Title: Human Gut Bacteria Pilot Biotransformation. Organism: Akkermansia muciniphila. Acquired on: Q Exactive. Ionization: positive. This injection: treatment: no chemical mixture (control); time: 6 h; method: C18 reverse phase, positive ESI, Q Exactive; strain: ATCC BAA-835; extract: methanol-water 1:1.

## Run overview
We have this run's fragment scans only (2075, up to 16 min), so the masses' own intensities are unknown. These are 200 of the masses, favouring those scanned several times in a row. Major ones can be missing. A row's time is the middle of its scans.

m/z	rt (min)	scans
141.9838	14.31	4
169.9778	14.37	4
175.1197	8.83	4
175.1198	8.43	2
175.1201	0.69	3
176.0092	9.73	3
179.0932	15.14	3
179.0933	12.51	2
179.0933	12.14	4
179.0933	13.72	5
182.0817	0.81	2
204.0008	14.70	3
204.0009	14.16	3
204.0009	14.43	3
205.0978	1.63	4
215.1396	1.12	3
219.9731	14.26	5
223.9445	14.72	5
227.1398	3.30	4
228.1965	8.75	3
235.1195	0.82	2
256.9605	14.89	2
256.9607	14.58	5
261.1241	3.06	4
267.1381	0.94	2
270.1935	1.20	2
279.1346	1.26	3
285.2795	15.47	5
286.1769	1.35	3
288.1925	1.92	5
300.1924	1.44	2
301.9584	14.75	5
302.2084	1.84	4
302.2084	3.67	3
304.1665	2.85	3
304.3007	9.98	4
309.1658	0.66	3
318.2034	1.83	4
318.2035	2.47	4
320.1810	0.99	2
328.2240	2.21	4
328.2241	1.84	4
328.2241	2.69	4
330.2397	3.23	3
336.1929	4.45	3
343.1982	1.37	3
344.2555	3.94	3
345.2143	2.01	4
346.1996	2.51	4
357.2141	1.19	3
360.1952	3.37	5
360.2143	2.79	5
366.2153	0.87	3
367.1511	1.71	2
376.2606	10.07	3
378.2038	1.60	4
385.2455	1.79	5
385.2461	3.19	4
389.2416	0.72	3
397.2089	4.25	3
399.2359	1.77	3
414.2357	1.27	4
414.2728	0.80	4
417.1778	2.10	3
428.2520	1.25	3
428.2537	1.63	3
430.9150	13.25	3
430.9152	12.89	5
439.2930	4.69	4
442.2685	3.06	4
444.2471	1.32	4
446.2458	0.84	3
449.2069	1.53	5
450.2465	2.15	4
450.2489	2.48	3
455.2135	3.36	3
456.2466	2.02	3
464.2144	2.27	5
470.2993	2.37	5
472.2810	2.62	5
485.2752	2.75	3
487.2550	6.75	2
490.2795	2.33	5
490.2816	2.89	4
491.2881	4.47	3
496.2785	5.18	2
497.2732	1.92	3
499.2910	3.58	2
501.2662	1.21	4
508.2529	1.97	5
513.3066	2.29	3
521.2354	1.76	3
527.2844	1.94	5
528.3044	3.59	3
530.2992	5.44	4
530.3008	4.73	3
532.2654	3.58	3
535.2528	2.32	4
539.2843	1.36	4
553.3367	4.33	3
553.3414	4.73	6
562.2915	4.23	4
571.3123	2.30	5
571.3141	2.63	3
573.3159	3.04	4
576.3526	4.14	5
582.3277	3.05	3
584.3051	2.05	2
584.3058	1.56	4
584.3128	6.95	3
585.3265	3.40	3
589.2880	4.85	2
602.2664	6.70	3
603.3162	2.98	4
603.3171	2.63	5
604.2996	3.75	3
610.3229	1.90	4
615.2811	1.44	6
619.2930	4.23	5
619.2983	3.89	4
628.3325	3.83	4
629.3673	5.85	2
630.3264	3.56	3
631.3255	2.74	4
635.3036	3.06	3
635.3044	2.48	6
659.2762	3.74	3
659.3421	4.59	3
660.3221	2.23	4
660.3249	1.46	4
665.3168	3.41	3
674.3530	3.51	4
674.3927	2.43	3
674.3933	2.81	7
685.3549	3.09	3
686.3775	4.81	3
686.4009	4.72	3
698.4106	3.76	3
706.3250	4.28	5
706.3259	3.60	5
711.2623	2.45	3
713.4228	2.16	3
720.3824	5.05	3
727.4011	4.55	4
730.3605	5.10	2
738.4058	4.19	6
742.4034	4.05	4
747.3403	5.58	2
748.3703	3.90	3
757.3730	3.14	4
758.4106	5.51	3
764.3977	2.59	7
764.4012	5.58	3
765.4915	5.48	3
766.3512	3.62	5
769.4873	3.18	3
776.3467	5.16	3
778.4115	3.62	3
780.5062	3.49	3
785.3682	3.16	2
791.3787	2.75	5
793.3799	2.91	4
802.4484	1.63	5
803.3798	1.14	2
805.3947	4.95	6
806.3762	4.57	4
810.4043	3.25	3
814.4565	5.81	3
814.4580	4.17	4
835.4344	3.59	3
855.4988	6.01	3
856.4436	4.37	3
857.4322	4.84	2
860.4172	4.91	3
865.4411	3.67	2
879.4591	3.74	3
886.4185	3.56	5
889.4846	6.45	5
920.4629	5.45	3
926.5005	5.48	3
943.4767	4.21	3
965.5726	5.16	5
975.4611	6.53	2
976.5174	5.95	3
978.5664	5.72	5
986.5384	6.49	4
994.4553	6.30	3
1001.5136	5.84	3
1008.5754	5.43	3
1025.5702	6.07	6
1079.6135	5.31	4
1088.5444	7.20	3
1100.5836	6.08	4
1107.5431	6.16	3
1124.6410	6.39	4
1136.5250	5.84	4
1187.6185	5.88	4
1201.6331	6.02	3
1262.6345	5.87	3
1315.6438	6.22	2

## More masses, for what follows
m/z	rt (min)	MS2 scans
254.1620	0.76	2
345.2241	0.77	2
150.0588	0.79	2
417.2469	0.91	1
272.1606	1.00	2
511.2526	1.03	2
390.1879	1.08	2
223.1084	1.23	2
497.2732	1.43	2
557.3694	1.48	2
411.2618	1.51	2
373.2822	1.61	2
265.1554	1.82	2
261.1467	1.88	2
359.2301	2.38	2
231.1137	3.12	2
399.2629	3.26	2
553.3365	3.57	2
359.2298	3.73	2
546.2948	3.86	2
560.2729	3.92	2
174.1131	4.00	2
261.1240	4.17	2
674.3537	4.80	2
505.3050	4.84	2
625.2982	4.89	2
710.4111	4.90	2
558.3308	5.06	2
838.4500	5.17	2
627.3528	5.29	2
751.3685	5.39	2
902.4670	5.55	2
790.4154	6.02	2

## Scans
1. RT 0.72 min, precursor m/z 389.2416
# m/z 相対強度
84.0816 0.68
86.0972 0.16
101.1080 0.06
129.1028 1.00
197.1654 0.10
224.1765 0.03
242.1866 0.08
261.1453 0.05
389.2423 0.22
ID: [M+H]+ of C17H32N4O6; a weak lead is Lys-Ile-Glu, CCC(C)C(NC(=O)C(N)CCCCN)C(=O)NC(CCC(=O)O)C(=O)O or something close to it. Likely class: Polypeptides.
Peak assignments:
  84.0816 = C5H10N+
  86.0972 = C5H12N+
  101.1080 = C5H13N2+
  129.1028 = C6H13N2O+
  197.1654 = C11H21N2O+
  242.1866 = C12H24N3O2+
  261.1453 = C11H21N2O5+
  389.2423 = C17H33N4O6+ (precursor)
Possible structures for C17H32N4O6 [M+H]+ (probability):
  Lys-Ile-Glu, CCC(C)C(NC(=O)C(N)CCCCN)C(=O)NC(CCC(=O)O)C(=O)O: 30%
  Lys-Leu-Glu, CC(C)CC(NC(=O)C(N)CCCCN)C(=O)NC(CCC(=O)O)C(=O)O: 11%
  not listed: 59%

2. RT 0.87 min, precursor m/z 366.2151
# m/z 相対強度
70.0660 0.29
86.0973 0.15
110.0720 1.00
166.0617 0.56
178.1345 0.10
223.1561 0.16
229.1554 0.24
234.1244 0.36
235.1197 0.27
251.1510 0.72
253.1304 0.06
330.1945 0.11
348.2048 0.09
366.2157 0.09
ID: [M+H]+ of C17H27N5O4; a weak lead is CC(C)CC(N)C(=O)NC(Cc1cnc[nH]1)C(=O)N1CCCC1C(=O)O or something close to it.
Peak assignments:
  70.0660 = C4H8N+
  86.0973 = C5H12N+
  110.0720 = C5H8N3+
  166.0617 = C7H8N3O2+
  178.1345 = C10H16N3+
  223.1561 = C11H19N4O+
  229.1554 = C11H21N2O3+
  234.1244 = C12H16N3O2+
  235.1197 = C11H15N4O2+
  251.1510 = C12H19N4O2+
  253.1304 = C11H17N4O3+
  330.1945 = C17H24N5O2+ (loss of 2 H2O)
  348.2048 = C17H26N5O3+ (loss of H2O)
  366.2157 = C17H28N5O4+ (precursor)
Possible structures for C17H27N5O4 [M+H]+ (probability):
  CC(C)CC(N)C(=O)NC(Cc1cnc[nH]1)C(=O)N1CCCC1C(=O)O: 39%
  CCC(C)C(N)C(=O)NC(Cc1cnc[nH]1)C(=O)N1CCCC1C(=O)O: 17%
  not listed: 44%

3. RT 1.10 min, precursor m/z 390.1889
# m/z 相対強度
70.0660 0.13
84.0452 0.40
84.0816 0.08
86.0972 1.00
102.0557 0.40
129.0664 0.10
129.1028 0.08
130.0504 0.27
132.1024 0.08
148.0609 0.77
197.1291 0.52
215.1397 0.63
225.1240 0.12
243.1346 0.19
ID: [M+H]+ of C16H27N3O8; a weak lead is Glu-Leu-Glu, CC(C)CC(NC(=O)C(N)CCC(=O)O)C(=O)NC(CCC(=O)O)C(=O)O or something close to it. Likely class: Polypeptides.
Peak assignments:
  70.0660 = C4H8N+
  84.0452 = C4H6NO+
  84.0816 = C5H10N+
  86.0972 = C5H12N+
  102.0557 = C4H8NO2+
  129.0664 = C5H9N2O2+
  129.1028 = C6H13N2O+
  130.0504 = C5H8NO3+
  132.1024 = C6H14NO2+
  148.0609 = C5H10NO4+
  197.1291 = C10H17N2O2+
  215.1397 = C10H19N2O3+
  225.1240 = C11H17N2O3+
  243.1346 = C11H19N2O4+

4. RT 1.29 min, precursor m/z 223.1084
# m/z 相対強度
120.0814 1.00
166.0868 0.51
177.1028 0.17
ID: Putatively Glycyl-L-phenylalanine (C11H14N2O3, [M+H]+): c1ccccc1CC(NC(=O)CN)C(=O)O No standard was run, so an isomer is possible. (Carboxylic acids and derivatives).
Peak assignments:
  120.0814 = C8H10N+ phenylalanine immonium
  166.0868 = C9H12NO2+ (piece *NC(Cc1ccccc1)C(=O)O)
  177.1028 = C10H13N2O+ (loss of CH2O2)

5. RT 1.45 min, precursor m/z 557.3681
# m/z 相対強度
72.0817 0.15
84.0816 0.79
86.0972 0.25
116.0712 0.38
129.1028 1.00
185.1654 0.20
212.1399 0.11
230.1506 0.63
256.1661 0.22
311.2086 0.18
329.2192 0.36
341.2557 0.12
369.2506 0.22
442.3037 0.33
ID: [M+H]+ of C26H48N6O7; a weak lead is CCC(C)C(NC(=O)C(NC(=O)C(CCCCN)NC(=O)C(N)C(C)O)C(C)C)C(=O)N1CCCC1C(=O)O or something close to it.
Peak assignments:
  72.0817 = C4H10N+
  84.0816 = C5H10N+
  86.0972 = C5H12N+
  116.0712 = C5H10NO2+
  129.1028 = C6H13N2O+
  185.1654 = C10H21N2O+
  212.1399 = C10H18N3O2+
  230.1506 = C10H20N3O3+
  256.1661 = C12H22N3O3+
  329.2192 = C15H29N4O4+
  341.2557 = C17H33N4O3+
  369.2506 = C18H33N4O4+
  442.3037 = C21H40N5O5+
Possible structures for C26H48N6O7 [M+H]+ (probability):
  CCC(C)C(NC(=O)C(NC(=O)C(CCCCN)NC(=O)C(N)C(C)O)C(C)C)C(=O)N1CCCC1C(=O)O: 14%
  not listed: 86%

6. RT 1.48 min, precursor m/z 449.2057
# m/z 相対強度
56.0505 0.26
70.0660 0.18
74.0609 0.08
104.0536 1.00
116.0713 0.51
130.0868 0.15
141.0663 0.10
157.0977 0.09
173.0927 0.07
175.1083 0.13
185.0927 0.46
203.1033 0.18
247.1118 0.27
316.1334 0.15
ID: [M+H]+ of C18H32N4O7S; a weak lead is CSCCC(NC(=O)C(NC(=O)C(N)C(C)O)C(C)O)C(=O)N1CCCC1C(=O)O or something close to it. Likely class: Carboxylic acids and derivatives.
Peak assignments:
  56.0505 = C3H6N+
  70.0660 = C4H8N+
  74.0609 = C3H8NO+
  104.0536 = C4H10NS+
  116.0713 = C5H10NO2+
  130.0868 = C6H12NO2+
  141.0663 = C6H9N2O2+
  157.0977 = C7H13N2O2+
  173.0927 = C7H13N2O3+
  175.1083 = C7H15N2O3+
  185.0927 = C8H13N2O3+
  203.1033 = C8H15N2O4+
  247.1118 = C10H19N2O3S+
  316.1334 = C13H22N3O4S+

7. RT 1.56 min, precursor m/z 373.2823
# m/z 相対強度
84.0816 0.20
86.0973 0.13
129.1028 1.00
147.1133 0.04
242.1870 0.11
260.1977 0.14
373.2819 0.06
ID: [M+H]+ of C18H36N4O4; a weak lead is Lys-Ile-Leu, CCC(C)C(NC(=O)C(N)CCCCN)C(=O)NC(CC(C)C)C(=O)O or something close to it. Likely class: Polypeptides.
Peak assignments:
  84.0816 = C5H10N+
  86.0973 = C5H12N+
  129.1028 = C6H13N2O+
  242.1870 = C12H24N3O2+
  260.1977 = C12H26N3O3+
  373.2819 = C18H37N4O4+ (precursor)

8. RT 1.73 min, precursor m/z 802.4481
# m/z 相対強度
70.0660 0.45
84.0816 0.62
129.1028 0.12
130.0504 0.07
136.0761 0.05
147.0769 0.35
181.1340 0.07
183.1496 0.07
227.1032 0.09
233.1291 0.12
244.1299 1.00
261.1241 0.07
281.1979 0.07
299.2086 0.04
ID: Likely CC(NC(=O)C(N)CCCCN)C(=O)NC(C(=O)N1CCCC1C(=O)NC(Cc1ccc(O)cc1)C(=O)N1CCCC1C(=O)NC(CCC(N)=O)C(=O)O)C(C)C or a close isomer (C38H59N9O10, [M+H]+). Likely class: Carboxylic acids and derivatives.
Peak assignments:
  70.0660 = C4H8N+
  84.0816 = C5H10N+
  129.1028 = C6H13N2O+
  130.0504 = C5H8NO3+
  136.0761 = C8H10NO+
  147.0769 = C5H11N2O3+
  181.1340 = C10H17N2O+
  183.1496 = C10H19N2O+
  227.1032 = C10H15N2O4+
  233.1291 = C13H17N2O2+
  244.1299 = C10H18N3O4+
  261.1241 = C14H17N2O3+

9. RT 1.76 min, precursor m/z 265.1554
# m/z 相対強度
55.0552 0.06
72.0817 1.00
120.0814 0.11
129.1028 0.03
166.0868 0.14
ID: Likely Valylphenylalanine, CC(C)C(N)C(=O)NC(Cc1ccccc1)C(=O)O or a close isomer (C14H20N2O3, [M+H]+). Likely class: Carboxylic acids and derivatives.
Peak assignments:
  55.0552 = C4H7+
  72.0817 = C4H10N+
  120.0814 = C8H10N+
  166.0868 = C9H12NO2+ (loss of C5H9NO)

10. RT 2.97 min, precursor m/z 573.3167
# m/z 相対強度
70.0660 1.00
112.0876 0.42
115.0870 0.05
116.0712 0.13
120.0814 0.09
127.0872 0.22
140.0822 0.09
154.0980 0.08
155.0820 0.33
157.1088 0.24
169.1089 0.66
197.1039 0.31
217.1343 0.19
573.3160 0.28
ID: [M+H]+ of C27H40N8O6; a weak lead is NC(N)=NCCCC(N)C(=O)NCC(=O)N1CCCC1C(=O)NC(Cc1ccccc1)C(=O)N1CCCC1C(=O)O or something close to it. Likely class: Polypeptides.
Peak assignments:
  70.0660 = C4H8N+
  112.0876 = C5H10N3+
  115.0870 = C5H11N2O+
  116.0712 = C5H10NO2+
  120.0814 = C8H10N+
  127.0872 = C6H11N2O+
  140.0822 = C6H10N3O+
  154.0980 = C7H12N3O+
  155.0820 = C7H11N2O2+
  157.1088 = C6H13N4O+
  169.1089 = C7H13N4O+
  197.1039 = C8H13N4O2+
  217.1343 = C13H17N2O+
  573.3160 = C27H41N8O6+ (precursor)
Possible structures for C27H40N8O6 [M+H]+ (probability):
  NC(N)=NCCCC(N)C(=O)NCC(=O)N1CCCC1C(=O)NC(Cc1ccccc1)C(=O)N1CCCC1C(=O)O: 14%
  not listed: 86%

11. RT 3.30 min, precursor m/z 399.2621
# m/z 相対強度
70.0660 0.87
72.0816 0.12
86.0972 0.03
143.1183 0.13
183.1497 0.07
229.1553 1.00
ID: [M+H]+ of C19H34N4O5; a weak lead is CCC(C)C(NC(=O)C1CCCN1C(=O)C(NC(=O)C(C)N)C(C)C)C(=O)O or something close to it.
Peak assignments:
  70.0660 = C4H8N+
  72.0816 = C4H10N+
  143.1183 = C7H15N2O+
  183.1497 = C10H19N2O+
  229.1553 = C11H21N2O3+
Possible structures for C19H34N4O5 [M+H]+ (probability):
  CCC(C)C(NC(=O)C1CCCN1C(=O)C(NC(=O)C(C)N)C(C)C)C(=O)O: 36%
  CC(C)CC(NC(=O)C1CCCN1C(=O)C(NC(=O)C(C)N)C(C)C)C(=O)O (in silico): 3%
  not listed: 61%

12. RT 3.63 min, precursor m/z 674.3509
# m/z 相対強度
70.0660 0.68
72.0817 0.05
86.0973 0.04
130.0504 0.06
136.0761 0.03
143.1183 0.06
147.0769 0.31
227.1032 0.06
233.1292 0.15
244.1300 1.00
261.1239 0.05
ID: [M+H]+ of C32H47N7O9; a weak lead is CC(N)C(=O)NC(C(=O)N1CCCC1C(=O)NC(Cc1ccc(O)cc1)C(=O)N1CCCC1C(=O)NC(CCC(N)=O)C(=O)O)C(C)C or something close to it. Likely class: Carboxylic acids and derivatives.
Peak assignments:
  70.0660 = C4H8N+
  72.0817 = C4H10N+
  86.0973 = C5H12N+
  130.0504 = C5H8NO3+
  143.1183 = C7H15N2O+
  147.0769 = C5H11N2O3+
  227.1032 = C10H15N2O4+
  233.1292 = C13H17N2O2+
  244.1300 = C10H18N3O4+
  261.1239 = C14H17N2O3+

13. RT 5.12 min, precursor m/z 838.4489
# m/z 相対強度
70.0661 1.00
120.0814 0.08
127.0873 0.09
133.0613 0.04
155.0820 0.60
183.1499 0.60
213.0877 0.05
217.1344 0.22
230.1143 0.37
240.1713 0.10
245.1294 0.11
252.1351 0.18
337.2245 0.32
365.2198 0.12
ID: [M+H]+ of C41H59N9O10; a weak lead is CCC(C)C(NC(=O)C1CCCN1C(=O)CNC(=O)C1CCCN1C(=O)C(Cc1ccccc1)NC(=O)C1CCCN1)C(=O)N1CCCC1C(=O)NC(CC(N)=O)C(=O)O or something close to it. Likely class: Peptidomimetics.
Peak assignments:
  70.0661 = C4H8N+
  120.0814 = C8H10N+
  127.0873 = C6H11N2O+
  155.0820 = C7H11N2O2+
  183.1499 = C10H19N2O+
  213.0877 = C9H13N2O4+
  217.1344 = C13H17N2O+
  230.1143 = C9H16N3O4+
  240.1713 = C12H22N3O2+
  245.1294 = C14H17N2O2+
  252.1351 = C12H18N3O3+
Possible structures for C41H59N9O10 [M+H]+ (probability):
  CCC(C)C(NC(=O)C1CCCN1C(=O)CNC(=O)C1CCCN1C(=O)C(Cc1ccccc1)NC(=O)C1CCCN1)C(=O)N1CCCC1C(=O)NC(CC(N)=O)C(=O)O: 42%
  CC(C)CC(NC(=O)C1CCCN1C(=O)CNC(=O)C1CCCN1C(=O)C(Cc1ccccc1)NC(=O)C1CCCN1)C(=O)N1CCCC1C(=O)NC(CC(N)=O)C(=O)O (in silico): 3%
  not listed: 55%

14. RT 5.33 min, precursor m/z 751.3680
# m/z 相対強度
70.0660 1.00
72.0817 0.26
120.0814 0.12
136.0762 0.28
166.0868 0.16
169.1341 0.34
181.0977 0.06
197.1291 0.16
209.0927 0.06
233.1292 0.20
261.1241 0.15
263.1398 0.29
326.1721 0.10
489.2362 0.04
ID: [M+H]+ of C38H50N6O10; a weak lead is CC(C)C(NC(=O)C1CCCN1C(=O)C(N)Cc1ccc(O)cc1)C(=O)NC(CCC(=O)O)C(=O)N1CCCC1C(=O)NC(Cc1ccccc1)C(=O)O or something close to it. Likely class: Carboxylic acids and derivatives.
Peak assignments:
  70.0660 = C4H8N+
  72.0817 = C4H10N+
  120.0814 = C8H10N+
  136.0762 = C8H10NO+
  166.0868 = C9H12NO2+
  169.1341 = C9H17N2O+
  181.0977 = C9H13N2O2+
  197.1291 = C10H17N2O2+
  209.0927 = C10H13N2O3+
  233.1292 = C13H17N2O2+
  261.1241 = C14H17N2O3+
  263.1398 = C14H19N2O3+
  326.1721 = C15H24N3O5+
  489.2362 = C24H33N4O7+

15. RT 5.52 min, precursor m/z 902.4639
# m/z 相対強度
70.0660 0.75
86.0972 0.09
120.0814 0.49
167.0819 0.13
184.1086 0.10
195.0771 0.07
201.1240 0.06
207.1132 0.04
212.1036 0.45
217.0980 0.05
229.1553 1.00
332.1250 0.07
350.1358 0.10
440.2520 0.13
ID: [M+H]+ of C42H63N9O13; a weak lead is CCC(C)C(NC(=O)C1CCCN1C(=O)C(CC(N)=O)NC(=O)C1CCCN1C(=O)C(NC(=O)C(CC(=O)O)NC(=O)C(CO)NC(=O)C(N)Cc1ccccc1)C(C)CC)C(=O)O or something close to it. Likely class: Peptidomimetics.
Peak assignments:
  70.0660 = C4H8N+
  86.0972 = C5H12N+
  120.0814 = C8H10N+
  167.0819 = C8H11N2O2+
  184.1086 = C8H14N3O2+
  195.0771 = C9H11N2O3+
  201.1240 = C9H17N2O3+
  212.1036 = C9H14N3O3+
  217.0980 = C12H13N2O2+
  229.1553 = C11H21N2O3+
  332.1250 = C16H18N3O5+
  350.1358 = C16H20N3O6+
Possible structures for C42H63N9O13 [M+H]+ (probability):
  CCC(C)C(NC(=O)C1CCCN1C(=O)C(CC(N)=O)NC(=O)C1CCCN1C(=O)C(NC(=O)C(CC(=O)O)NC(=O)C(CO)NC(=O)C(N)Cc1ccccc1)C(C)CC)C(=O)O: 28%
  CCC(C)C(NC(=O)C(CC(=O)O)NC(=O)C(CO)NC(=O)C(N)Cc1ccccc1)C(=O)N1CCCC1C(=O)NC(CC(N)=O)C(=O)N1CCCC1C(=O)NC(CC(C)C)C(=O)O (in silico): 3%
  not listed: 69%

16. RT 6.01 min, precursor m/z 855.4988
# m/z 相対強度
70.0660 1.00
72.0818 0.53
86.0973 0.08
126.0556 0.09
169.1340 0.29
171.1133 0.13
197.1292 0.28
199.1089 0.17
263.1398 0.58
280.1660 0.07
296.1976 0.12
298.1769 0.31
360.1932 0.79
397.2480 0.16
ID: [M+H]+ of C43H66N8O10; a weak lead is CC(C)C(NC(=O)C(NC(=O)C1CCCN1C(=O)C(N)C(C)O)C(C)C)C(=O)NC(C(=O)N1CCCC1C(=O)N1CCCC1C(=O)NC(Cc1ccccc1)C(=O)O)C(C)C or something close to it. Likely class: Polypeptides.
Peak assignments:
  70.0660 = C4H8N+
  72.0818 = C4H10N+
  86.0973 = C5H12N+
  126.0556 = C6H8NO2+
  169.1340 = C9H17N2O+
  171.1133 = C8H15N2O2+
  197.1292 = C10H17N2O2+
  199.1089 = C9H15N2O3+
  263.1398 = C14H19N2O3+
  280.1660 = C14H22N3O3+
  296.1976 = C15H26N3O3+
  298.1769 = C14H24N3O4+
  397.2480 = C20H29N8O+

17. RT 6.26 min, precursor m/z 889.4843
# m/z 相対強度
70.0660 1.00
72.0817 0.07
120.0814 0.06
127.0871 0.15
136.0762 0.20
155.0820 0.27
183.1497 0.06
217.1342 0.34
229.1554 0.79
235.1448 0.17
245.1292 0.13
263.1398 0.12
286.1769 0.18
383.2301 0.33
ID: [M+H]+ of C46H64N8O10; a weak lead is CCC(C)C(NC(=O)C1CCCN1C(=O)CNC(=O)C1CCCN1C(=O)C(Cc1ccccc1)NC(=O)C1CCCN1C(=O)C(Cc1ccc(O)cc1)NC(=O)C(N)C(C)C)C(=O)O or something close to it. Likely class: Carboxylic acids and derivatives.
Peak assignments:
  70.0660 = C4H8N+
  72.0817 = C4H10N+
  120.0814 = C8H10N+
  127.0871 = C6H11N2O+
  136.0762 = C8H10NO+
  155.0820 = C7H11N2O2+
  183.1497 = C10H19N2O+
  217.1342 = C13H17N2O+
  229.1554 = C11H21N2O3+
  235.1448 = C13H19N2O2+
  245.1292 = C14H17N2O2+
  263.1398 = C14H19N2O3+
  286.1769 = C13H24N3O4+
Possible structures for C46H64N8O10 [M+H]+ (probability):
  CCC(C)C(NC(=O)C1CCCN1C(=O)CNC(=O)C1CCCN1C(=O)C(Cc1ccccc1)NC(=O)C1CCCN1C(=O)C(Cc1ccc(O)cc1)NC(=O)C(N)C(C)C)C(=O)O: 23%
  CCC(C)C(NC(=O)C1CCCN1C(=O)CNC(=O)C1CCCN1C(=O)C(Cc1ccccc1)NC(=O)C1CCCN1C(=O)C(NC(=O)C(N)Cc1ccc(O)cc1)C(C)C)C(=O)O (in silico): 3%
  not listed: 74%

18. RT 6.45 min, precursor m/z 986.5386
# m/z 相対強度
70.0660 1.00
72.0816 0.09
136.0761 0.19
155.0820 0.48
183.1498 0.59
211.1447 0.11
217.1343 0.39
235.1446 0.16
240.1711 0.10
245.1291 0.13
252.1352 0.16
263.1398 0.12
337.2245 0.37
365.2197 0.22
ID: [M+H]+ of C51H71N9O11; a weak lead is CCC(C)C(NC(=O)C1CCCN1C(=O)CNC(=O)C1CCCN1C(=O)C(Cc1ccccc1)NC(=O)C1CCCN1C(=O)C(Cc1ccc(O)cc1)NC(=O)C(N)C(C)C)C(=O)N1CCCC1C(=O)O or something close to it.
Peak assignments:
  70.0660 = C4H8N+
  72.0816 = C4H10N+
  136.0761 = C8H10NO+
  155.0820 = C7H11N2O2+
  183.1498 = C10H19N2O+
  211.1447 = C11H19N2O2+
  217.1343 = C13H17N2O+
  235.1446 = C13H19N2O2+
  240.1711 = C12H22N3O2+
  245.1291 = C14H17N2O2+
  252.1352 = C12H18N3O3+
  263.1398 = C14H19N2O3+
Possible structures for C51H71N9O11 [M+H]+ (probability):
  CCC(C)C(NC(=O)C1CCCN1C(=O)CNC(=O)C1CCCN1C(=O)C(Cc1ccccc1)NC(=O)C1CCCN1C(=O)C(Cc1ccc(O)cc1)NC(=O)C(N)C(C)C)C(=O)N1CCCC1C(=O)O: 35%
  not listed: 65%

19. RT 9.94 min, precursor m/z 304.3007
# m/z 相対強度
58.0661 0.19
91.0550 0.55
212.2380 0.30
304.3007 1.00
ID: [M]+ of C21H38N: Benzododecinium, CCCCCCCCCCCC[N+](C)(C)Cc1ccccc1, or an isomer much like it. Likely class: Benzene and substituted derivatives.
Peak assignments:
  58.0661 = C3H8N+
  91.0550 = C7H7+
  212.2380 = C14H30N+ (loss of C7H8)
  304.3007 = C21H38N+ (precursor)

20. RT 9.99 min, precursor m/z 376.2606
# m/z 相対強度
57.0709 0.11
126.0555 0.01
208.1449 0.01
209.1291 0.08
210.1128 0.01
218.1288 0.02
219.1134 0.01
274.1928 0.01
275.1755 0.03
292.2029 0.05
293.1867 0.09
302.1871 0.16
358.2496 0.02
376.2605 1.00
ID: [M+H]+ of C21H33N3O3, probably CC(C)(C)C(=O)Nc1cc(NC(=O)C(C)(C)C)cc(NC(=O)C(C)(C)C)c1. Likely class: Benzene and substituted derivatives.
Peak assignments:
  57.0709 = C4H9+ (piece *C(C)(C)C)
  126.0555 = C6H8NO2+
  208.1449 = C11H18N3O+
  209.1291 = C11H17N2O2+
  210.1128 = C11H16NO3+
  218.1288 = C12H16N3O+
  219.1134 = C12H15N2O2+
  274.1928 = C16H24N3O+
  275.1755 = C16H23N2O2+ (piece *c1cc(NC(=O)C(C)(C)C)cc(NC(=O)C(C)(C)C)c1)
  292.2029 = C16H26N3O2+ (piece *Nc1cc(NC(=O)C(C)(C)C)cc(NC(=O)C(C)(C)C)c1)
  293.1867 = C16H25N2O3+ (loss of C5H9N)
  302.1871 = C17H24N3O2+ (loss of C4H10O)
  358.2496 = C21H32N3O2+ (loss of H2O)
  376.2605 = C21H34N3O3+ (precursor)
Possible structures for C21H33N3O3 [M+H]+ (probability):
  CC(C)(C)C(=O)Nc1cc(NC(=O)C(C)(C)C)cc(NC(=O)C(C)(C)C)c1: 75%
  not listed: 25%

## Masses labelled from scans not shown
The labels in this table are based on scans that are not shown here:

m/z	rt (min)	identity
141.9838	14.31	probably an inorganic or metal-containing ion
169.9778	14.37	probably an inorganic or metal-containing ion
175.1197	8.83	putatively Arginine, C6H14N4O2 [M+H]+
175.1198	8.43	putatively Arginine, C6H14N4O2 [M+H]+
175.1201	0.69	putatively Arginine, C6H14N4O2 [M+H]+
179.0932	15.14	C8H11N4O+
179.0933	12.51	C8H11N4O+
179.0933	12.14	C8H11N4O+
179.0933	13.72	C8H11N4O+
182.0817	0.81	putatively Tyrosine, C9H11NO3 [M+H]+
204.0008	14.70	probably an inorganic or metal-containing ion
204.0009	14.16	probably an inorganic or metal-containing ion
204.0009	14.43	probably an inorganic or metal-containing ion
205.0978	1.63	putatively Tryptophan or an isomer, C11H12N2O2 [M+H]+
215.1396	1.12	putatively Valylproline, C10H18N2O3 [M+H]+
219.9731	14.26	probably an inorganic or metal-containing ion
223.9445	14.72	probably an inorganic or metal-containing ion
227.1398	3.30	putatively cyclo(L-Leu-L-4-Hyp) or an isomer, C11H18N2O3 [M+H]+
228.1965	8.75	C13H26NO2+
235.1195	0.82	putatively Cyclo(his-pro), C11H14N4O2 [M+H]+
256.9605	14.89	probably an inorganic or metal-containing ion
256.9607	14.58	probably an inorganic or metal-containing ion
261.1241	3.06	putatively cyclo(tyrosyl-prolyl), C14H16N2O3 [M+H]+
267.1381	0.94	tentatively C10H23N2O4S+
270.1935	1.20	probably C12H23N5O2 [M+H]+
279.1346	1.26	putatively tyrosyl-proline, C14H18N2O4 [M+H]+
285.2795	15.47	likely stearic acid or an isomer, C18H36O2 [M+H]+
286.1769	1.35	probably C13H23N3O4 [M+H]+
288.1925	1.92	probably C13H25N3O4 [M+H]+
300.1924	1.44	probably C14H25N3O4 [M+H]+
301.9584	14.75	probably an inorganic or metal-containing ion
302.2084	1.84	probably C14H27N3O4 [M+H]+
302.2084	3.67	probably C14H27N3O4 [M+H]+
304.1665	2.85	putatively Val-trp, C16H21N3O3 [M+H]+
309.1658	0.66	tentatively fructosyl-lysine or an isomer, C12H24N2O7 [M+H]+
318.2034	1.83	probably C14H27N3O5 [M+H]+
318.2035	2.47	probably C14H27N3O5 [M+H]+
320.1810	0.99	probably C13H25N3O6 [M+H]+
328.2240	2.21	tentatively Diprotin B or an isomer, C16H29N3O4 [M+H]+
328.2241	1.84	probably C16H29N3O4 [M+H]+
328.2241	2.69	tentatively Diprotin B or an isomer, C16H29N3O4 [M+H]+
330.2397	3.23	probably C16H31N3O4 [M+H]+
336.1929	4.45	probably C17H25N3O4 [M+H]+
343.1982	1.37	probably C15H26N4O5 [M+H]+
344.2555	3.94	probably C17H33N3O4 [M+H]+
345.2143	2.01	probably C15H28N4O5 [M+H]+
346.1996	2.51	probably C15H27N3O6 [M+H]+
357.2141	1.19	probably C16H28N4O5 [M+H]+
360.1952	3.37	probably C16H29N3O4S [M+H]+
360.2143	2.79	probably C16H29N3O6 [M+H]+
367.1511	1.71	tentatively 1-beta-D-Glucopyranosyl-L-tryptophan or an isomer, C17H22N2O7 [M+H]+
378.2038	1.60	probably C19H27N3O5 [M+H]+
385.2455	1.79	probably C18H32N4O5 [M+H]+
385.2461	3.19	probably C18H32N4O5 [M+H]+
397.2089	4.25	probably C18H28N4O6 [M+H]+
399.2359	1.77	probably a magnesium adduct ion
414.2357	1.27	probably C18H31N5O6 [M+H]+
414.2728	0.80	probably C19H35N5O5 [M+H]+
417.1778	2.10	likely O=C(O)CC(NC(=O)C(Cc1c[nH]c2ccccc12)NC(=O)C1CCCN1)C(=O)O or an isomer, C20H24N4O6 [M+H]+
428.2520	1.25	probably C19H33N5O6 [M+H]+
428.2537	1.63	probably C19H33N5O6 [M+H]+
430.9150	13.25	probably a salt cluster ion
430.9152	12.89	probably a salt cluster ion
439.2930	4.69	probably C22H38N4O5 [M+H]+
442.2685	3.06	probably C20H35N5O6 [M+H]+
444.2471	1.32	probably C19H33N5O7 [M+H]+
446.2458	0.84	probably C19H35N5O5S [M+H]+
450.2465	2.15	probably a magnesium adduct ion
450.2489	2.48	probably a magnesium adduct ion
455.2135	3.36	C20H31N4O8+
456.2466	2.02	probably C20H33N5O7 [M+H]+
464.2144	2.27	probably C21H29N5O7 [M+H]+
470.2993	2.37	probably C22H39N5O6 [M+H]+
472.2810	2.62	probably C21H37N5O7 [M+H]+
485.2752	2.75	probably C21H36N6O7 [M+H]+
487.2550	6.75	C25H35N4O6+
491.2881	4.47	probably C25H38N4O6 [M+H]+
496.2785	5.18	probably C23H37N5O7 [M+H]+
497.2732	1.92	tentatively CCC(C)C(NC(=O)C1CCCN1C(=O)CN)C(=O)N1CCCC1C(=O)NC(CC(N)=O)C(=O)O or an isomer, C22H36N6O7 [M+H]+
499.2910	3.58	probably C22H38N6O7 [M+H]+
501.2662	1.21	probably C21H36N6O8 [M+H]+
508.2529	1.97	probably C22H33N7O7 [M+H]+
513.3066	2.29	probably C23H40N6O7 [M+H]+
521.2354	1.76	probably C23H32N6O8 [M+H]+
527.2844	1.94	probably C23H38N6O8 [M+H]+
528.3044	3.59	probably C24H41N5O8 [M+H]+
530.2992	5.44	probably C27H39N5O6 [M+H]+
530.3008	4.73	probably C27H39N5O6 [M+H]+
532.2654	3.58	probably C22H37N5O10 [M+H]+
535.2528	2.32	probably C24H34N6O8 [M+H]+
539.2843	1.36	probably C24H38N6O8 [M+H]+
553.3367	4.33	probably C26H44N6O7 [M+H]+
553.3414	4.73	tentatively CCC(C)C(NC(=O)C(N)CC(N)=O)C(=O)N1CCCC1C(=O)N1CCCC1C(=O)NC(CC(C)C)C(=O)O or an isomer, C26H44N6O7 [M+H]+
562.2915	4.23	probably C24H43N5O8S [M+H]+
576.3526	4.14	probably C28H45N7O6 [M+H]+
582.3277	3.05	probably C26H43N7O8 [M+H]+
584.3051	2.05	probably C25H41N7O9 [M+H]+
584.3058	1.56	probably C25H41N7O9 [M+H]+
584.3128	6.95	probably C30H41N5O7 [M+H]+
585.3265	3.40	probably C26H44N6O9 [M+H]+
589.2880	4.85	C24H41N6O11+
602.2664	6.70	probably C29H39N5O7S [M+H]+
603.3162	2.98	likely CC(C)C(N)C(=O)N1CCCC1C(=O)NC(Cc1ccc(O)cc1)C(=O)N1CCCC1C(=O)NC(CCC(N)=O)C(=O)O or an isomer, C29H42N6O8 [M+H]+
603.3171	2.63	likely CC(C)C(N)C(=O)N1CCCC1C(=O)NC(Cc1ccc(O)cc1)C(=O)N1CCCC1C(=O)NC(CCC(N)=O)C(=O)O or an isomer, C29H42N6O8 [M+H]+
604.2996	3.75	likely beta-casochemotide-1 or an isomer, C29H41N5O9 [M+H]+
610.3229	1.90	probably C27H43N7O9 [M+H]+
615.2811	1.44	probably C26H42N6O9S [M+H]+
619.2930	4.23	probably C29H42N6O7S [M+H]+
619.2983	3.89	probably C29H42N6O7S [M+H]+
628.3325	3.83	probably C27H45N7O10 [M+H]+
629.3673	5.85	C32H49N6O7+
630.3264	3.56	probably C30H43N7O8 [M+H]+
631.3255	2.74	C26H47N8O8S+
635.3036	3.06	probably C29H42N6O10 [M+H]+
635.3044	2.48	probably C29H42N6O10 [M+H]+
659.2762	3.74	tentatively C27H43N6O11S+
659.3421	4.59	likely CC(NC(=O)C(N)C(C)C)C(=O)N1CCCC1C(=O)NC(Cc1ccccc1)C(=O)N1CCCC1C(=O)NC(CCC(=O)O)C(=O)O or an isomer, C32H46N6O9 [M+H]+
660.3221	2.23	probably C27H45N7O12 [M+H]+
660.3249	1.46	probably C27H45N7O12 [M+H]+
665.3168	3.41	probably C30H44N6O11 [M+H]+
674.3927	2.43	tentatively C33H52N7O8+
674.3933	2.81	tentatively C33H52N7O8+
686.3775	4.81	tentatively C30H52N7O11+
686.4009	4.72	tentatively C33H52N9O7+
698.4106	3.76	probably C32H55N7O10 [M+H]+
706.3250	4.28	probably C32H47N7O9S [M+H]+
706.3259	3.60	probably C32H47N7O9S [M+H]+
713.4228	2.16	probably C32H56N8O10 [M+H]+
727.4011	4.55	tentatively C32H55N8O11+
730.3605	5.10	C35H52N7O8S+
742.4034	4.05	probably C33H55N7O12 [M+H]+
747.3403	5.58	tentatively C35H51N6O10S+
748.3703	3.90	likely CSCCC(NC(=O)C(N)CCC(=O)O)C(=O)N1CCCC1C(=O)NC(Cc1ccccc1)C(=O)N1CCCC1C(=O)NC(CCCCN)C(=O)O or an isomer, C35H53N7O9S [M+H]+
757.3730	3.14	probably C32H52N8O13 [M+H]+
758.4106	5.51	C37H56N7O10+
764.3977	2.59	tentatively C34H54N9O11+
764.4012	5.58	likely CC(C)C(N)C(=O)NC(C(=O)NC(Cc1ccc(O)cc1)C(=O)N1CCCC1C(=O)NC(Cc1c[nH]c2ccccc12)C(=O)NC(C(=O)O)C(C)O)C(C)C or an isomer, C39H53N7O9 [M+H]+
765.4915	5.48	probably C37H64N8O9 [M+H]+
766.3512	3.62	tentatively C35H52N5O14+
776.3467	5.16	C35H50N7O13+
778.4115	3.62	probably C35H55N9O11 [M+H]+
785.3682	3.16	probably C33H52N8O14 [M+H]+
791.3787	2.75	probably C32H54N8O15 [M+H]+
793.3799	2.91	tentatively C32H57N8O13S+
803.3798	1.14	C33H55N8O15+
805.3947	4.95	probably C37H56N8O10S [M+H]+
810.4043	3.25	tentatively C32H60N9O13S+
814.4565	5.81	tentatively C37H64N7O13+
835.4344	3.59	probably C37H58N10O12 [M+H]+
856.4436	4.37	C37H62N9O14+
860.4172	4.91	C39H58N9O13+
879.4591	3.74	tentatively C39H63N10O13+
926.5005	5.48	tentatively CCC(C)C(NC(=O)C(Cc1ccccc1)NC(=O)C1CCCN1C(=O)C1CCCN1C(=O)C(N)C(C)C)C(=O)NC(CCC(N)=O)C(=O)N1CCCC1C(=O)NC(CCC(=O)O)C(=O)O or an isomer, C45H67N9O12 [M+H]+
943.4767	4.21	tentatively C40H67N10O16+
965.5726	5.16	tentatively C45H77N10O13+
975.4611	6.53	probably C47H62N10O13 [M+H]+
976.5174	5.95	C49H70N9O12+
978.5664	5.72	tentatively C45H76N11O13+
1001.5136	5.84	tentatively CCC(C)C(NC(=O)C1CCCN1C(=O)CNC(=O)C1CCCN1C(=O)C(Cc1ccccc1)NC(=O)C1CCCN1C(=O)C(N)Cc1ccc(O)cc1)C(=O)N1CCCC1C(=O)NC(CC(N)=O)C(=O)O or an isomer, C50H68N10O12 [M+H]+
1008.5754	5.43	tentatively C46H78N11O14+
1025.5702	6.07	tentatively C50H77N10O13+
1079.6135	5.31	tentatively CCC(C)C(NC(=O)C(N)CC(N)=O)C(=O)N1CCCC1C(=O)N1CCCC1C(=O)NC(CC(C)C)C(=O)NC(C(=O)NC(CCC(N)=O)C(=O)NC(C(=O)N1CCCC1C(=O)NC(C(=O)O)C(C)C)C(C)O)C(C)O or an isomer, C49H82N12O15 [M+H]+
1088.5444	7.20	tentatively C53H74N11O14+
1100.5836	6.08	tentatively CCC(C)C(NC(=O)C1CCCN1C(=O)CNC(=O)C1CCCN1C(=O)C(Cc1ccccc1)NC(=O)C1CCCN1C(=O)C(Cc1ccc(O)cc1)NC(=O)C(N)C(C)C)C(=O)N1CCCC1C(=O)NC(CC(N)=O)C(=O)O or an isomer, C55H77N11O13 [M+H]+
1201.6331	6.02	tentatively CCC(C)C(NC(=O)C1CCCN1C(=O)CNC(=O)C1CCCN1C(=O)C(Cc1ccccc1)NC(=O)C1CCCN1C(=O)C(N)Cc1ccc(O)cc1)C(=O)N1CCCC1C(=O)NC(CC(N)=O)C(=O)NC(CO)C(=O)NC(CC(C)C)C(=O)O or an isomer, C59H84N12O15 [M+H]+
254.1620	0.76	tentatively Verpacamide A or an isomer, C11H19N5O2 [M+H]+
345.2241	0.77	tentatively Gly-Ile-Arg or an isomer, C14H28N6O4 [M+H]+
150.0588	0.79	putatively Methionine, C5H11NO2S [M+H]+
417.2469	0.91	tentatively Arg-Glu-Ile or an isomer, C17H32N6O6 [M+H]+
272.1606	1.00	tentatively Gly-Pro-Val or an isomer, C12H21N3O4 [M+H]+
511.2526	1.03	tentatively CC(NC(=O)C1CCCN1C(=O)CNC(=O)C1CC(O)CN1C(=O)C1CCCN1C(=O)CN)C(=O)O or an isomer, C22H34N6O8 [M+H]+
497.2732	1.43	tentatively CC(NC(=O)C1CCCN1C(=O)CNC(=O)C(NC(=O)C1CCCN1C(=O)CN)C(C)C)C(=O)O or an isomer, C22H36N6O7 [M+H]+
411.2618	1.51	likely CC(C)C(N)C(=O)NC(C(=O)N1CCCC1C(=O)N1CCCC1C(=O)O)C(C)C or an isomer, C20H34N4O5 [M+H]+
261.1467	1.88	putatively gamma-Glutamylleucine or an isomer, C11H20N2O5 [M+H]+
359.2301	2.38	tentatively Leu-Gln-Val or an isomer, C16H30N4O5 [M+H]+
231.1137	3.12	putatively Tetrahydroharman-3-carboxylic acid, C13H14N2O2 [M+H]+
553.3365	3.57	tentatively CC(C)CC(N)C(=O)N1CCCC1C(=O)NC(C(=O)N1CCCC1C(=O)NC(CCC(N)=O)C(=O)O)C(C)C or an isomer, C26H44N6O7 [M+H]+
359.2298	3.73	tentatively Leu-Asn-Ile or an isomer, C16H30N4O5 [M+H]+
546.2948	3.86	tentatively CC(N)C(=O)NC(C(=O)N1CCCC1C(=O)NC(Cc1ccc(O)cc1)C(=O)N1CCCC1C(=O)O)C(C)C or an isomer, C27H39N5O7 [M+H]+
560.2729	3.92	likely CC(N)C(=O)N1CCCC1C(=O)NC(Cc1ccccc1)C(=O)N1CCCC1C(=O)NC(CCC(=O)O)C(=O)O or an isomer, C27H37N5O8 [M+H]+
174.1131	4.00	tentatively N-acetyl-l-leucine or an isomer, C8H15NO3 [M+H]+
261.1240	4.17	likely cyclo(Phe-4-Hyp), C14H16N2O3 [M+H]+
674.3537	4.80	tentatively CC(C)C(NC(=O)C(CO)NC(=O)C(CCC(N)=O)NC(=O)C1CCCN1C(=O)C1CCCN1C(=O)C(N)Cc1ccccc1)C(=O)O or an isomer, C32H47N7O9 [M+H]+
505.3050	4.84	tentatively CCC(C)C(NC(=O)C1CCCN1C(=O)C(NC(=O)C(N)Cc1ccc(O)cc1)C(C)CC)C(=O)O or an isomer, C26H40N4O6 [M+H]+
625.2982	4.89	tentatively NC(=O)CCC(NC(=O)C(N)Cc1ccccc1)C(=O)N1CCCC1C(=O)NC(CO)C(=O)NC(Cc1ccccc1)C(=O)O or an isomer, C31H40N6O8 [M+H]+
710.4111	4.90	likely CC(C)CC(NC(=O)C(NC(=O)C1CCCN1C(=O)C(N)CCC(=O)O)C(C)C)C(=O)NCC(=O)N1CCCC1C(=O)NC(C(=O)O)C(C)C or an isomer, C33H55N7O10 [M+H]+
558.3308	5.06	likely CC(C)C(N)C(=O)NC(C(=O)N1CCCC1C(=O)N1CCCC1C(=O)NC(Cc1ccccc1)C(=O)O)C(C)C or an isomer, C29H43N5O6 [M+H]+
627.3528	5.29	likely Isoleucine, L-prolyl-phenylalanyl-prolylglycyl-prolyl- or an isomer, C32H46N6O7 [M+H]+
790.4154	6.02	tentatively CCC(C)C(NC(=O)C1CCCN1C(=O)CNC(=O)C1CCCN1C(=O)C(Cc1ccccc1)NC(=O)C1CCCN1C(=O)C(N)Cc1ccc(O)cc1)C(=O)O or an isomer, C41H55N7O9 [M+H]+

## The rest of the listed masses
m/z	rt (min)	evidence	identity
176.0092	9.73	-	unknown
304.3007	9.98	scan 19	Benzododecinium or an isomer, C21H38N [M]+, usually a lab contaminant
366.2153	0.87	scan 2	tentatively CC(C)CC(N)C(=O)NC(Cc1cnc[nH]1)C(=O)N1CCCC1C(=O)O or an isomer, C17H27N5O4 [M+H]+
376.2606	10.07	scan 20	likely CC(C)(C)C(=O)Nc1cc(NC(=O)C(C)(C)C)cc(NC(=O)C(C)(C)C)c1, C21H33N3O3 [M+H]+, usually a lab contaminant
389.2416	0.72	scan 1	tentatively Lys-Ile-Glu or an isomer, C17H32N4O6 [M+H]+
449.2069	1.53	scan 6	tentatively CSCCC(NC(=O)C(NC(=O)C(N)C(C)O)C(C)O)C(=O)N1CCCC1C(=O)O or an isomer, C18H32N4O7S [M+H]+
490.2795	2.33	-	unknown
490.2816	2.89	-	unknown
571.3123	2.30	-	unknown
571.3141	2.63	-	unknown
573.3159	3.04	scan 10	tentatively NC(N)=NCCCC(N)C(=O)NCC(=O)N1CCCC1C(=O)NC(Cc1ccccc1)C(=O)N1CCCC1C(=O)O or an isomer, C27H40N8O6 [M+H]+
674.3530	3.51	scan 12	tentatively CC(N)C(=O)NC(C(=O)N1CCCC1C(=O)NC(Cc1ccc(O)cc1)C(=O)N1CCCC1C(=O)NC(CCC(N)=O)C(=O)O)C(C)C or an isomer, C32H47N7O9 [M+H]+
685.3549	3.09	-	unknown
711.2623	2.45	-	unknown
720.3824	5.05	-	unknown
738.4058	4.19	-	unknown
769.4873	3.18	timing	probably [2M+H]+ of the molecule that gives 385.2461 (C18H32N4O5)
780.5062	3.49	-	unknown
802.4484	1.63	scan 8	likely CC(NC(=O)C(N)CCCCN)C(=O)NC(C(=O)N1CCCC1C(=O)NC(Cc1ccc(O)cc1)C(=O)N1CCCC1C(=O)NC(CCC(N)=O)C(=O)O)C(C)C or an isomer, C38H59N9O10 [M+H]+
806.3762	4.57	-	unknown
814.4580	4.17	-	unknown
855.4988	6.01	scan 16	tentatively CC(C)C(NC(=O)C(NC(=O)C1CCCN1C(=O)C(N)C(C)O)C(C)C)C(=O)NC(C(=O)N1CCCC1C(=O)N1CCCC1C(=O)NC(Cc1ccccc1)C(=O)O)C(C)C or an isomer, C43H66N8O10 [M+H]+
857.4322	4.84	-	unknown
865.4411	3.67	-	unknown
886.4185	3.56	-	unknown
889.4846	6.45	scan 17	tentatively CCC(C)C(NC(=O)C1CCCN1C(=O)CNC(=O)C1CCCN1C(=O)C(Cc1ccccc1)NC(=O)C1CCCN1C(=O)C(Cc1ccc(O)cc1)NC(=O)C(N)C(C)C)C(=O)O or an isomer, C46H64N8O10 [M+H]+
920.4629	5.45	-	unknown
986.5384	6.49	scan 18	tentatively CCC(C)C(NC(=O)C1CCCN1C(=O)CNC(=O)C1CCCN1C(=O)C(Cc1ccccc1)NC(=O)C1CCCN1C(=O)C(Cc1ccc(O)cc1)NC(=O)C(N)C(C)C)C(=O)N1CCCC1C(=O)O or an isomer, C51H71N9O11 [M+H]+
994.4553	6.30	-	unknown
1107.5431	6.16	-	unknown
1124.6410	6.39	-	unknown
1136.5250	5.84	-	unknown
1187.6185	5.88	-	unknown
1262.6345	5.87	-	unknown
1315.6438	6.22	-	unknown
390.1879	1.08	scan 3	tentatively Glu-Leu-Glu or an isomer, C16H27N3O8 [M+H]+
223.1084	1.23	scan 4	putatively Glycyl-L-phenylalanine, C11H14N2O3 [M+H]+
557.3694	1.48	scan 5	tentatively CCC(C)C(NC(=O)C(NC(=O)C(CCCCN)NC(=O)C(N)C(C)O)C(C)C)C(=O)N1CCCC1C(=O)O or an isomer, C26H48N6O7 [M+H]+
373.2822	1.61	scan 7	tentatively Lys-Ile-Leu or an isomer, C18H36N4O4 [M+H]+
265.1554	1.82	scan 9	likely Valylphenylalanine or an isomer, C14H20N2O3 [M+H]+
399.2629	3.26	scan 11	tentatively CCC(C)C(NC(=O)C1CCCN1C(=O)C(NC(=O)C(C)N)C(C)C)C(=O)O or an isomer, C19H34N4O5 [M+H]+
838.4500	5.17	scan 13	tentatively CCC(C)C(NC(=O)C1CCCN1C(=O)CNC(=O)C1CCCN1C(=O)C(Cc1ccccc1)NC(=O)C1CCCN1)C(=O)N1CCCC1C(=O)NC(CC(N)=O)C(=O)O or an isomer, C41H59N9O10 [M+H]+
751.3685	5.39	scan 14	tentatively CC(C)C(NC(=O)C1CCCN1C(=O)C(N)Cc1ccc(O)cc1)C(=O)NC(CCC(=O)O)C(=O)N1CCCC1C(=O)NC(Cc1ccccc1)C(=O)O or an isomer, C38H50N6O10 [M+H]+
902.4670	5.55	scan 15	tentatively CCC(C)C(NC(=O)C1CCCN1C(=O)C(CC(N)=O)NC(=O)C1CCCN1C(=O)C(NC(=O)C(CC(=O)O)NC(=O)C(CO)NC(=O)C(N)Cc1ccccc1)C(C)CC)C(=O)O or an isomer, C42H63N9O13 [M+H]+

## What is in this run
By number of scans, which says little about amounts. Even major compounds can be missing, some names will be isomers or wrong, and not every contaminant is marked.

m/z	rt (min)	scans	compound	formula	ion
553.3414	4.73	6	tentatively CCC(C)C(NC(=O)C(N)CC(N)=O)C(=O)N1CCCC1C(=O)N1CCCC1C(=O)NC(CC(C)C)C(=O)O or an isomer	C26H44N6O7	[M+H]+
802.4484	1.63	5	likely CC(NC(=O)C(N)CCCCN)C(=O)NC(C(=O)N1CCCC1C(=O)NC(Cc1ccc(O)cc1)C(=O)N1CCCC1C(=O)NC(CCC(N)=O)C(=O)O)C(C)C or an isomer	C38H59N9O10	[M+H]+
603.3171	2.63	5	likely CC(C)C(N)C(=O)N1CCCC1C(=O)NC(Cc1ccc(O)cc1)C(=O)N1CCCC1C(=O)NC(CCC(N)=O)C(=O)O or an isomer	C29H42N6O8	[M+H]+
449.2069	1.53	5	tentatively CSCCC(NC(=O)C(NC(=O)C(N)C(C)O)C(C)O)C(=O)N1CCCC1C(=O)O or an isomer	C18H32N4O7S	[M+H]+
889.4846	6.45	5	tentatively CCC(C)C(NC(=O)C1CCCN1C(=O)CNC(=O)C1CCCN1C(=O)C(Cc1ccccc1)NC(=O)C1CCCN1C(=O)C(Cc1ccc(O)cc1)NC(=O)C(N)C(C)C)C(=O)O or an isomer	C46H64N8O10	[M+H]+
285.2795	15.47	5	likely stearic acid or an isomer	C18H36O2	[M+H]+
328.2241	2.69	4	tentatively Diprotin B or an isomer	C16H29N3O4	[M+H]+
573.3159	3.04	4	tentatively NC(N)=NCCCC(N)C(=O)NCC(=O)N1CCCC1C(=O)NC(Cc1ccccc1)C(=O)N1CCCC1C(=O)O or an isomer	C27H40N8O6	[M+H]+
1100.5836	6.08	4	tentatively CCC(C)C(NC(=O)C1CCCN1C(=O)CNC(=O)C1CCCN1C(=O)C(Cc1ccccc1)NC(=O)C1CCCN1C(=O)C(Cc1ccc(O)cc1)NC(=O)C(N)C(C)C)C(=O)N1CCCC1C(=O)NC(CC(N)=O)C(=O)O or an isomer	C55H77N11O13	[M+H]+
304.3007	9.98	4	Benzododecinium or an isomer, usually a lab contaminant	C21H38N	[M]+
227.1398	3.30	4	putatively cyclo(L-Leu-L-4-Hyp) or an isomer	C11H18N2O3	[M+H]+
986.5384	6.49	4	tentatively CCC(C)C(NC(=O)C1CCCN1C(=O)CNC(=O)C1CCCN1C(=O)C(Cc1ccccc1)NC(=O)C1CCCN1C(=O)C(Cc1ccc(O)cc1)NC(=O)C(N)C(C)C)C(=O)N1CCCC1C(=O)O or an isomer	C51H71N9O11	[M+H]+
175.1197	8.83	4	putatively Arginine	C6H14N4O2	[M+H]+
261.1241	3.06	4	putatively cyclo(tyrosyl-prolyl)	C14H16N2O3	[M+H]+
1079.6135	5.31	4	tentatively CCC(C)C(NC(=O)C(N)CC(N)=O)C(=O)N1CCCC1C(=O)N1CCCC1C(=O)NC(CC(C)C)C(=O)NC(C(=O)NC(CCC(N)=O)C(=O)NC(C(=O)N1CCCC1C(=O)NC(C(=O)O)C(C)C)C(C)O)C(C)O or an isomer	C49H82N12O15	[M+H]+
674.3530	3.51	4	tentatively CC(N)C(=O)NC(C(=O)N1CCCC1C(=O)NC(Cc1ccc(O)cc1)C(=O)N1CCCC1C(=O)NC(CCC(N)=O)C(=O)O)C(C)C or an isomer	C32H47N7O9	[M+H]+
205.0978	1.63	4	putatively Tryptophan or an isomer	C11H12N2O2	[M+H]+
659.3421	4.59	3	likely CC(NC(=O)C(N)C(C)C)C(=O)N1CCCC1C(=O)NC(Cc1ccccc1)C(=O)N1CCCC1C(=O)NC(CCC(=O)O)C(=O)O or an isomer	C32H46N6O9	[M+H]+
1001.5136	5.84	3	tentatively CCC(C)C(NC(=O)C1CCCN1C(=O)CNC(=O)C1CCCN1C(=O)C(Cc1ccccc1)NC(=O)C1CCCN1C(=O)C(N)Cc1ccc(O)cc1)C(=O)N1CCCC1C(=O)NC(CC(N)=O)C(=O)O or an isomer	C50H68N10O12	[M+H]+
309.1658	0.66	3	tentatively fructosyl-lysine or an isomer	C12H24N2O7	[M+H]+
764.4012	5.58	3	likely CC(C)C(N)C(=O)NC(C(=O)NC(Cc1ccc(O)cc1)C(=O)N1CCCC1C(=O)NC(Cc1c[nH]c2ccccc12)C(=O)NC(C(=O)O)C(C)O)C(C)C or an isomer	C39H53N7O9	[M+H]+
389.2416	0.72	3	tentatively Lys-Ile-Glu or an isomer	C17H32N4O6	[M+H]+
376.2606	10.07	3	likely CC(C)(C)C(=O)Nc1cc(NC(=O)C(C)(C)C)cc(NC(=O)C(C)(C)C)c1, usually a lab contaminant	C21H33N3O3	[M+H]+
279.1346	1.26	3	putatively tyrosyl-proline	C14H18N2O4	[M+H]+
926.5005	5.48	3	tentatively CCC(C)C(NC(=O)C(Cc1ccccc1)NC(=O)C1CCCN1C(=O)C1CCCN1C(=O)C(N)C(C)C)C(=O)NC(CCC(N)=O)C(=O)N1CCCC1C(=O)NC(CCC(=O)O)C(=O)O or an isomer	C45H67N9O12	[M+H]+
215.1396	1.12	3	putatively Valylproline	C10H18N2O3	[M+H]+
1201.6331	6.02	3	tentatively CCC(C)C(NC(=O)C1CCCN1C(=O)CNC(=O)C1CCCN1C(=O)C(Cc1ccccc1)NC(=O)C1CCCN1C(=O)C(N)Cc1ccc(O)cc1)C(=O)N1CCCC1C(=O)NC(CC(N)=O)C(=O)NC(CO)C(=O)NC(CC(C)C)C(=O)O or an isomer	C59H84N12O15	[M+H]+
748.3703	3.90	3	likely CSCCC(NC(=O)C(N)CCC(=O)O)C(=O)N1CCCC1C(=O)NC(Cc1ccccc1)C(=O)N1CCCC1C(=O)NC(CCCCN)C(=O)O or an isomer	C35H53N7O9S	[M+H]+
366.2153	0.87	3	tentatively CC(C)CC(N)C(=O)NC(Cc1cnc[nH]1)C(=O)N1CCCC1C(=O)O or an isomer	C17H27N5O4	[M+H]+
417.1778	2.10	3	likely O=C(O)CC(NC(=O)C(Cc1c[nH]c2ccccc12)NC(=O)C1CCCN1)C(=O)O or an isomer	C20H24N4O6	[M+H]+
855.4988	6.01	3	tentatively CC(C)C(NC(=O)C(NC(=O)C1CCCN1C(=O)C(N)C(C)O)C(C)C)C(=O)NC(C(=O)N1CCCC1C(=O)N1CCCC1C(=O)NC(Cc1ccccc1)C(=O)O)C(C)C or an isomer	C43H66N8O10	[M+H]+
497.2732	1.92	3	tentatively CCC(C)C(NC(=O)C1CCCN1C(=O)CN)C(=O)N1CCCC1C(=O)NC(CC(N)=O)C(=O)O or an isomer	C22H36N6O7	[M+H]+
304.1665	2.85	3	putatively Val-trp	C16H21N3O3	[M+H]+
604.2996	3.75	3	likely beta-casochemotide-1 or an isomer	C29H41N5O9	[M+H]+
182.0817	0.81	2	putatively Tyrosine	C9H11NO3	[M+H]+
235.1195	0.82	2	putatively Cyclo(his-pro)	C11H14N4O2	[M+H]+
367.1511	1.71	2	tentatively 1-beta-D-Glucopyranosyl-L-tryptophan or an isomer	C17H22N2O7	[M+H]+
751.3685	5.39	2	tentatively CC(C)C(NC(=O)C1CCCN1C(=O)C(N)Cc1ccc(O)cc1)C(=O)NC(CCC(=O)O)C(=O)N1CCCC1C(=O)NC(Cc1ccccc1)C(=O)O or an isomer	C38H50N6O10	[M+H]+
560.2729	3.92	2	likely CC(N)C(=O)N1CCCC1C(=O)NC(Cc1ccccc1)C(=O)N1CCCC1C(=O)NC(CCC(=O)O)C(=O)O or an isomer	C27H37N5O8	[M+H]+
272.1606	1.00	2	tentatively Gly-Pro-Val or an isomer	C12H21N3O4	[M+H]+
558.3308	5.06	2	likely CC(C)C(N)C(=O)NC(C(=O)N1CCCC1C(=O)N1CCCC1C(=O)NC(Cc1ccccc1)C(=O)O)C(C)C or an isomer	C29H43N5O6	[M+H]+
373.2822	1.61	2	tentatively Lys-Ile-Leu or an isomer	C18H36N4O4	[M+H]+
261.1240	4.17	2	likely cyclo(Phe-4-Hyp)	C14H16N2O3	[M+H]+
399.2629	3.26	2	tentatively CCC(C)C(NC(=O)C1CCCN1C(=O)C(NC(=O)C(C)N)C(C)C)C(=O)O or an isomer	C19H34N4O5	[M+H]+
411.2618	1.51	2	likely CC(C)C(N)C(=O)NC(C(=O)N1CCCC1C(=O)N1CCCC1C(=O)O)C(C)C or an isomer	C20H34N4O5	[M+H]+
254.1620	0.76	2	tentatively Verpacamide A or an isomer	C11H19N5O2	[M+H]+
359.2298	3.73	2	tentatively Leu-Asn-Ile or an isomer	C16H30N4O5	[M+H]+
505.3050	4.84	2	tentatively CCC(C)C(NC(=O)C1CCCN1C(=O)C(NC(=O)C(N)Cc1ccc(O)cc1)C(C)CC)C(=O)O or an isomer	C26H40N4O6	[M+H]+
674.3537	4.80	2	tentatively CC(C)C(NC(=O)C(CO)NC(=O)C(CCC(N)=O)NC(=O)C1CCCN1C(=O)C1CCCN1C(=O)C(N)Cc1ccccc1)C(=O)O or an isomer	C32H47N7O9	[M+H]+
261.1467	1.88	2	putatively gamma-Glutamylleucine or an isomer	C11H20N2O5	[M+H]+
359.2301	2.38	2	tentatively Leu-Gln-Val or an isomer	C16H30N4O5	[M+H]+
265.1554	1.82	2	likely Valylphenylalanine or an isomer	C14H20N2O3	[M+H]+
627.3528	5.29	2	likely Isoleucine, L-prolyl-phenylalanyl-prolylglycyl-prolyl- or an isomer	C32H46N6O7	[M+H]+
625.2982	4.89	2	tentatively NC(=O)CCC(NC(=O)C(N)Cc1ccccc1)C(=O)N1CCCC1C(=O)NC(CO)C(=O)NC(Cc1ccccc1)C(=O)O or an isomer	C31H40N6O8	[M+H]+
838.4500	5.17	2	tentatively CCC(C)C(NC(=O)C1CCCN1C(=O)CNC(=O)C1CCCN1C(=O)C(Cc1ccccc1)NC(=O)C1CCCN1)C(=O)N1CCCC1C(=O)NC(CC(N)=O)C(=O)O or an isomer	C41H59N9O10	[M+H]+
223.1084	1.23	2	putatively Glycyl-L-phenylalanine	C11H14N2O3	[M+H]+
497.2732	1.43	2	tentatively CC(NC(=O)C1CCCN1C(=O)CNC(=O)C(NC(=O)C1CCCN1C(=O)CN)C(C)C)C(=O)O or an isomer	C22H36N6O7	[M+H]+
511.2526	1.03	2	tentatively CC(NC(=O)C1CCCN1C(=O)CNC(=O)C1CC(O)CN1C(=O)C1CCCN1C(=O)CN)C(=O)O or an isomer	C22H34N6O8	[M+H]+
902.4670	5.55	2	tentatively CCC(C)C(NC(=O)C1CCCN1C(=O)C(CC(N)=O)NC(=O)C1CCCN1C(=O)C(NC(=O)C(CC(=O)O)NC(=O)C(CO)NC(=O)C(N)Cc1ccccc1)C(C)CC)C(=O)O or an isomer	C42H63N9O13	[M+H]+
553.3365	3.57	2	tentatively CC(C)CC(N)C(=O)N1CCCC1C(=O)NC(C(=O)N1CCCC1C(=O)NC(CCC(N)=O)C(=O)O)C(C)C or an isomer	C26H44N6O7	[M+H]+
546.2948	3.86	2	tentatively CC(N)C(=O)NC(C(=O)N1CCCC1C(=O)NC(Cc1ccc(O)cc1)C(=O)N1CCCC1C(=O)O)C(C)C or an isomer	C27H39N5O7	[M+H]+
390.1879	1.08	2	tentatively Glu-Leu-Glu or an isomer	C16H27N3O8	[M+H]+
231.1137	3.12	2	putatively Tetrahydroharman-3-carboxylic acid	C13H14N2O2	[M+H]+
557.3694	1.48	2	tentatively CCC(C)C(NC(=O)C(NC(=O)C(CCCCN)NC(=O)C(N)C(C)O)C(C)C)C(=O)N1CCCC1C(=O)O or an isomer	C26H48N6O7	[M+H]+
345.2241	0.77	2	tentatively Gly-Ile-Arg or an isomer	C14H28N6O4	[M+H]+
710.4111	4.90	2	likely CC(C)CC(NC(=O)C(NC(=O)C1CCCN1C(=O)C(N)CCC(=O)O)C(C)C)C(=O)NCC(=O)N1CCCC1C(=O)NC(C(=O)O)C(C)C or an isomer	C33H55N7O10	[M+H]+
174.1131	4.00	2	tentatively N-acetyl-l-leucine or an isomer	C8H15NO3	[M+H]+
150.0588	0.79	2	putatively Methionine	C5H11NO2S	[M+H]+
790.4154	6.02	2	tentatively CCC(C)C(NC(=O)C1CCCN1C(=O)CNC(=O)C1CCCN1C(=O)C(Cc1ccccc1)NC(=O)C1CCCN1C(=O)C(N)Cc1ccc(O)cc1)C(=O)O or an isomer	C41H55N7O9	[M+H]+
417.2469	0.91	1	tentatively Arg-Glu-Ile or an isomer	C17H32N6O6	[M+H]+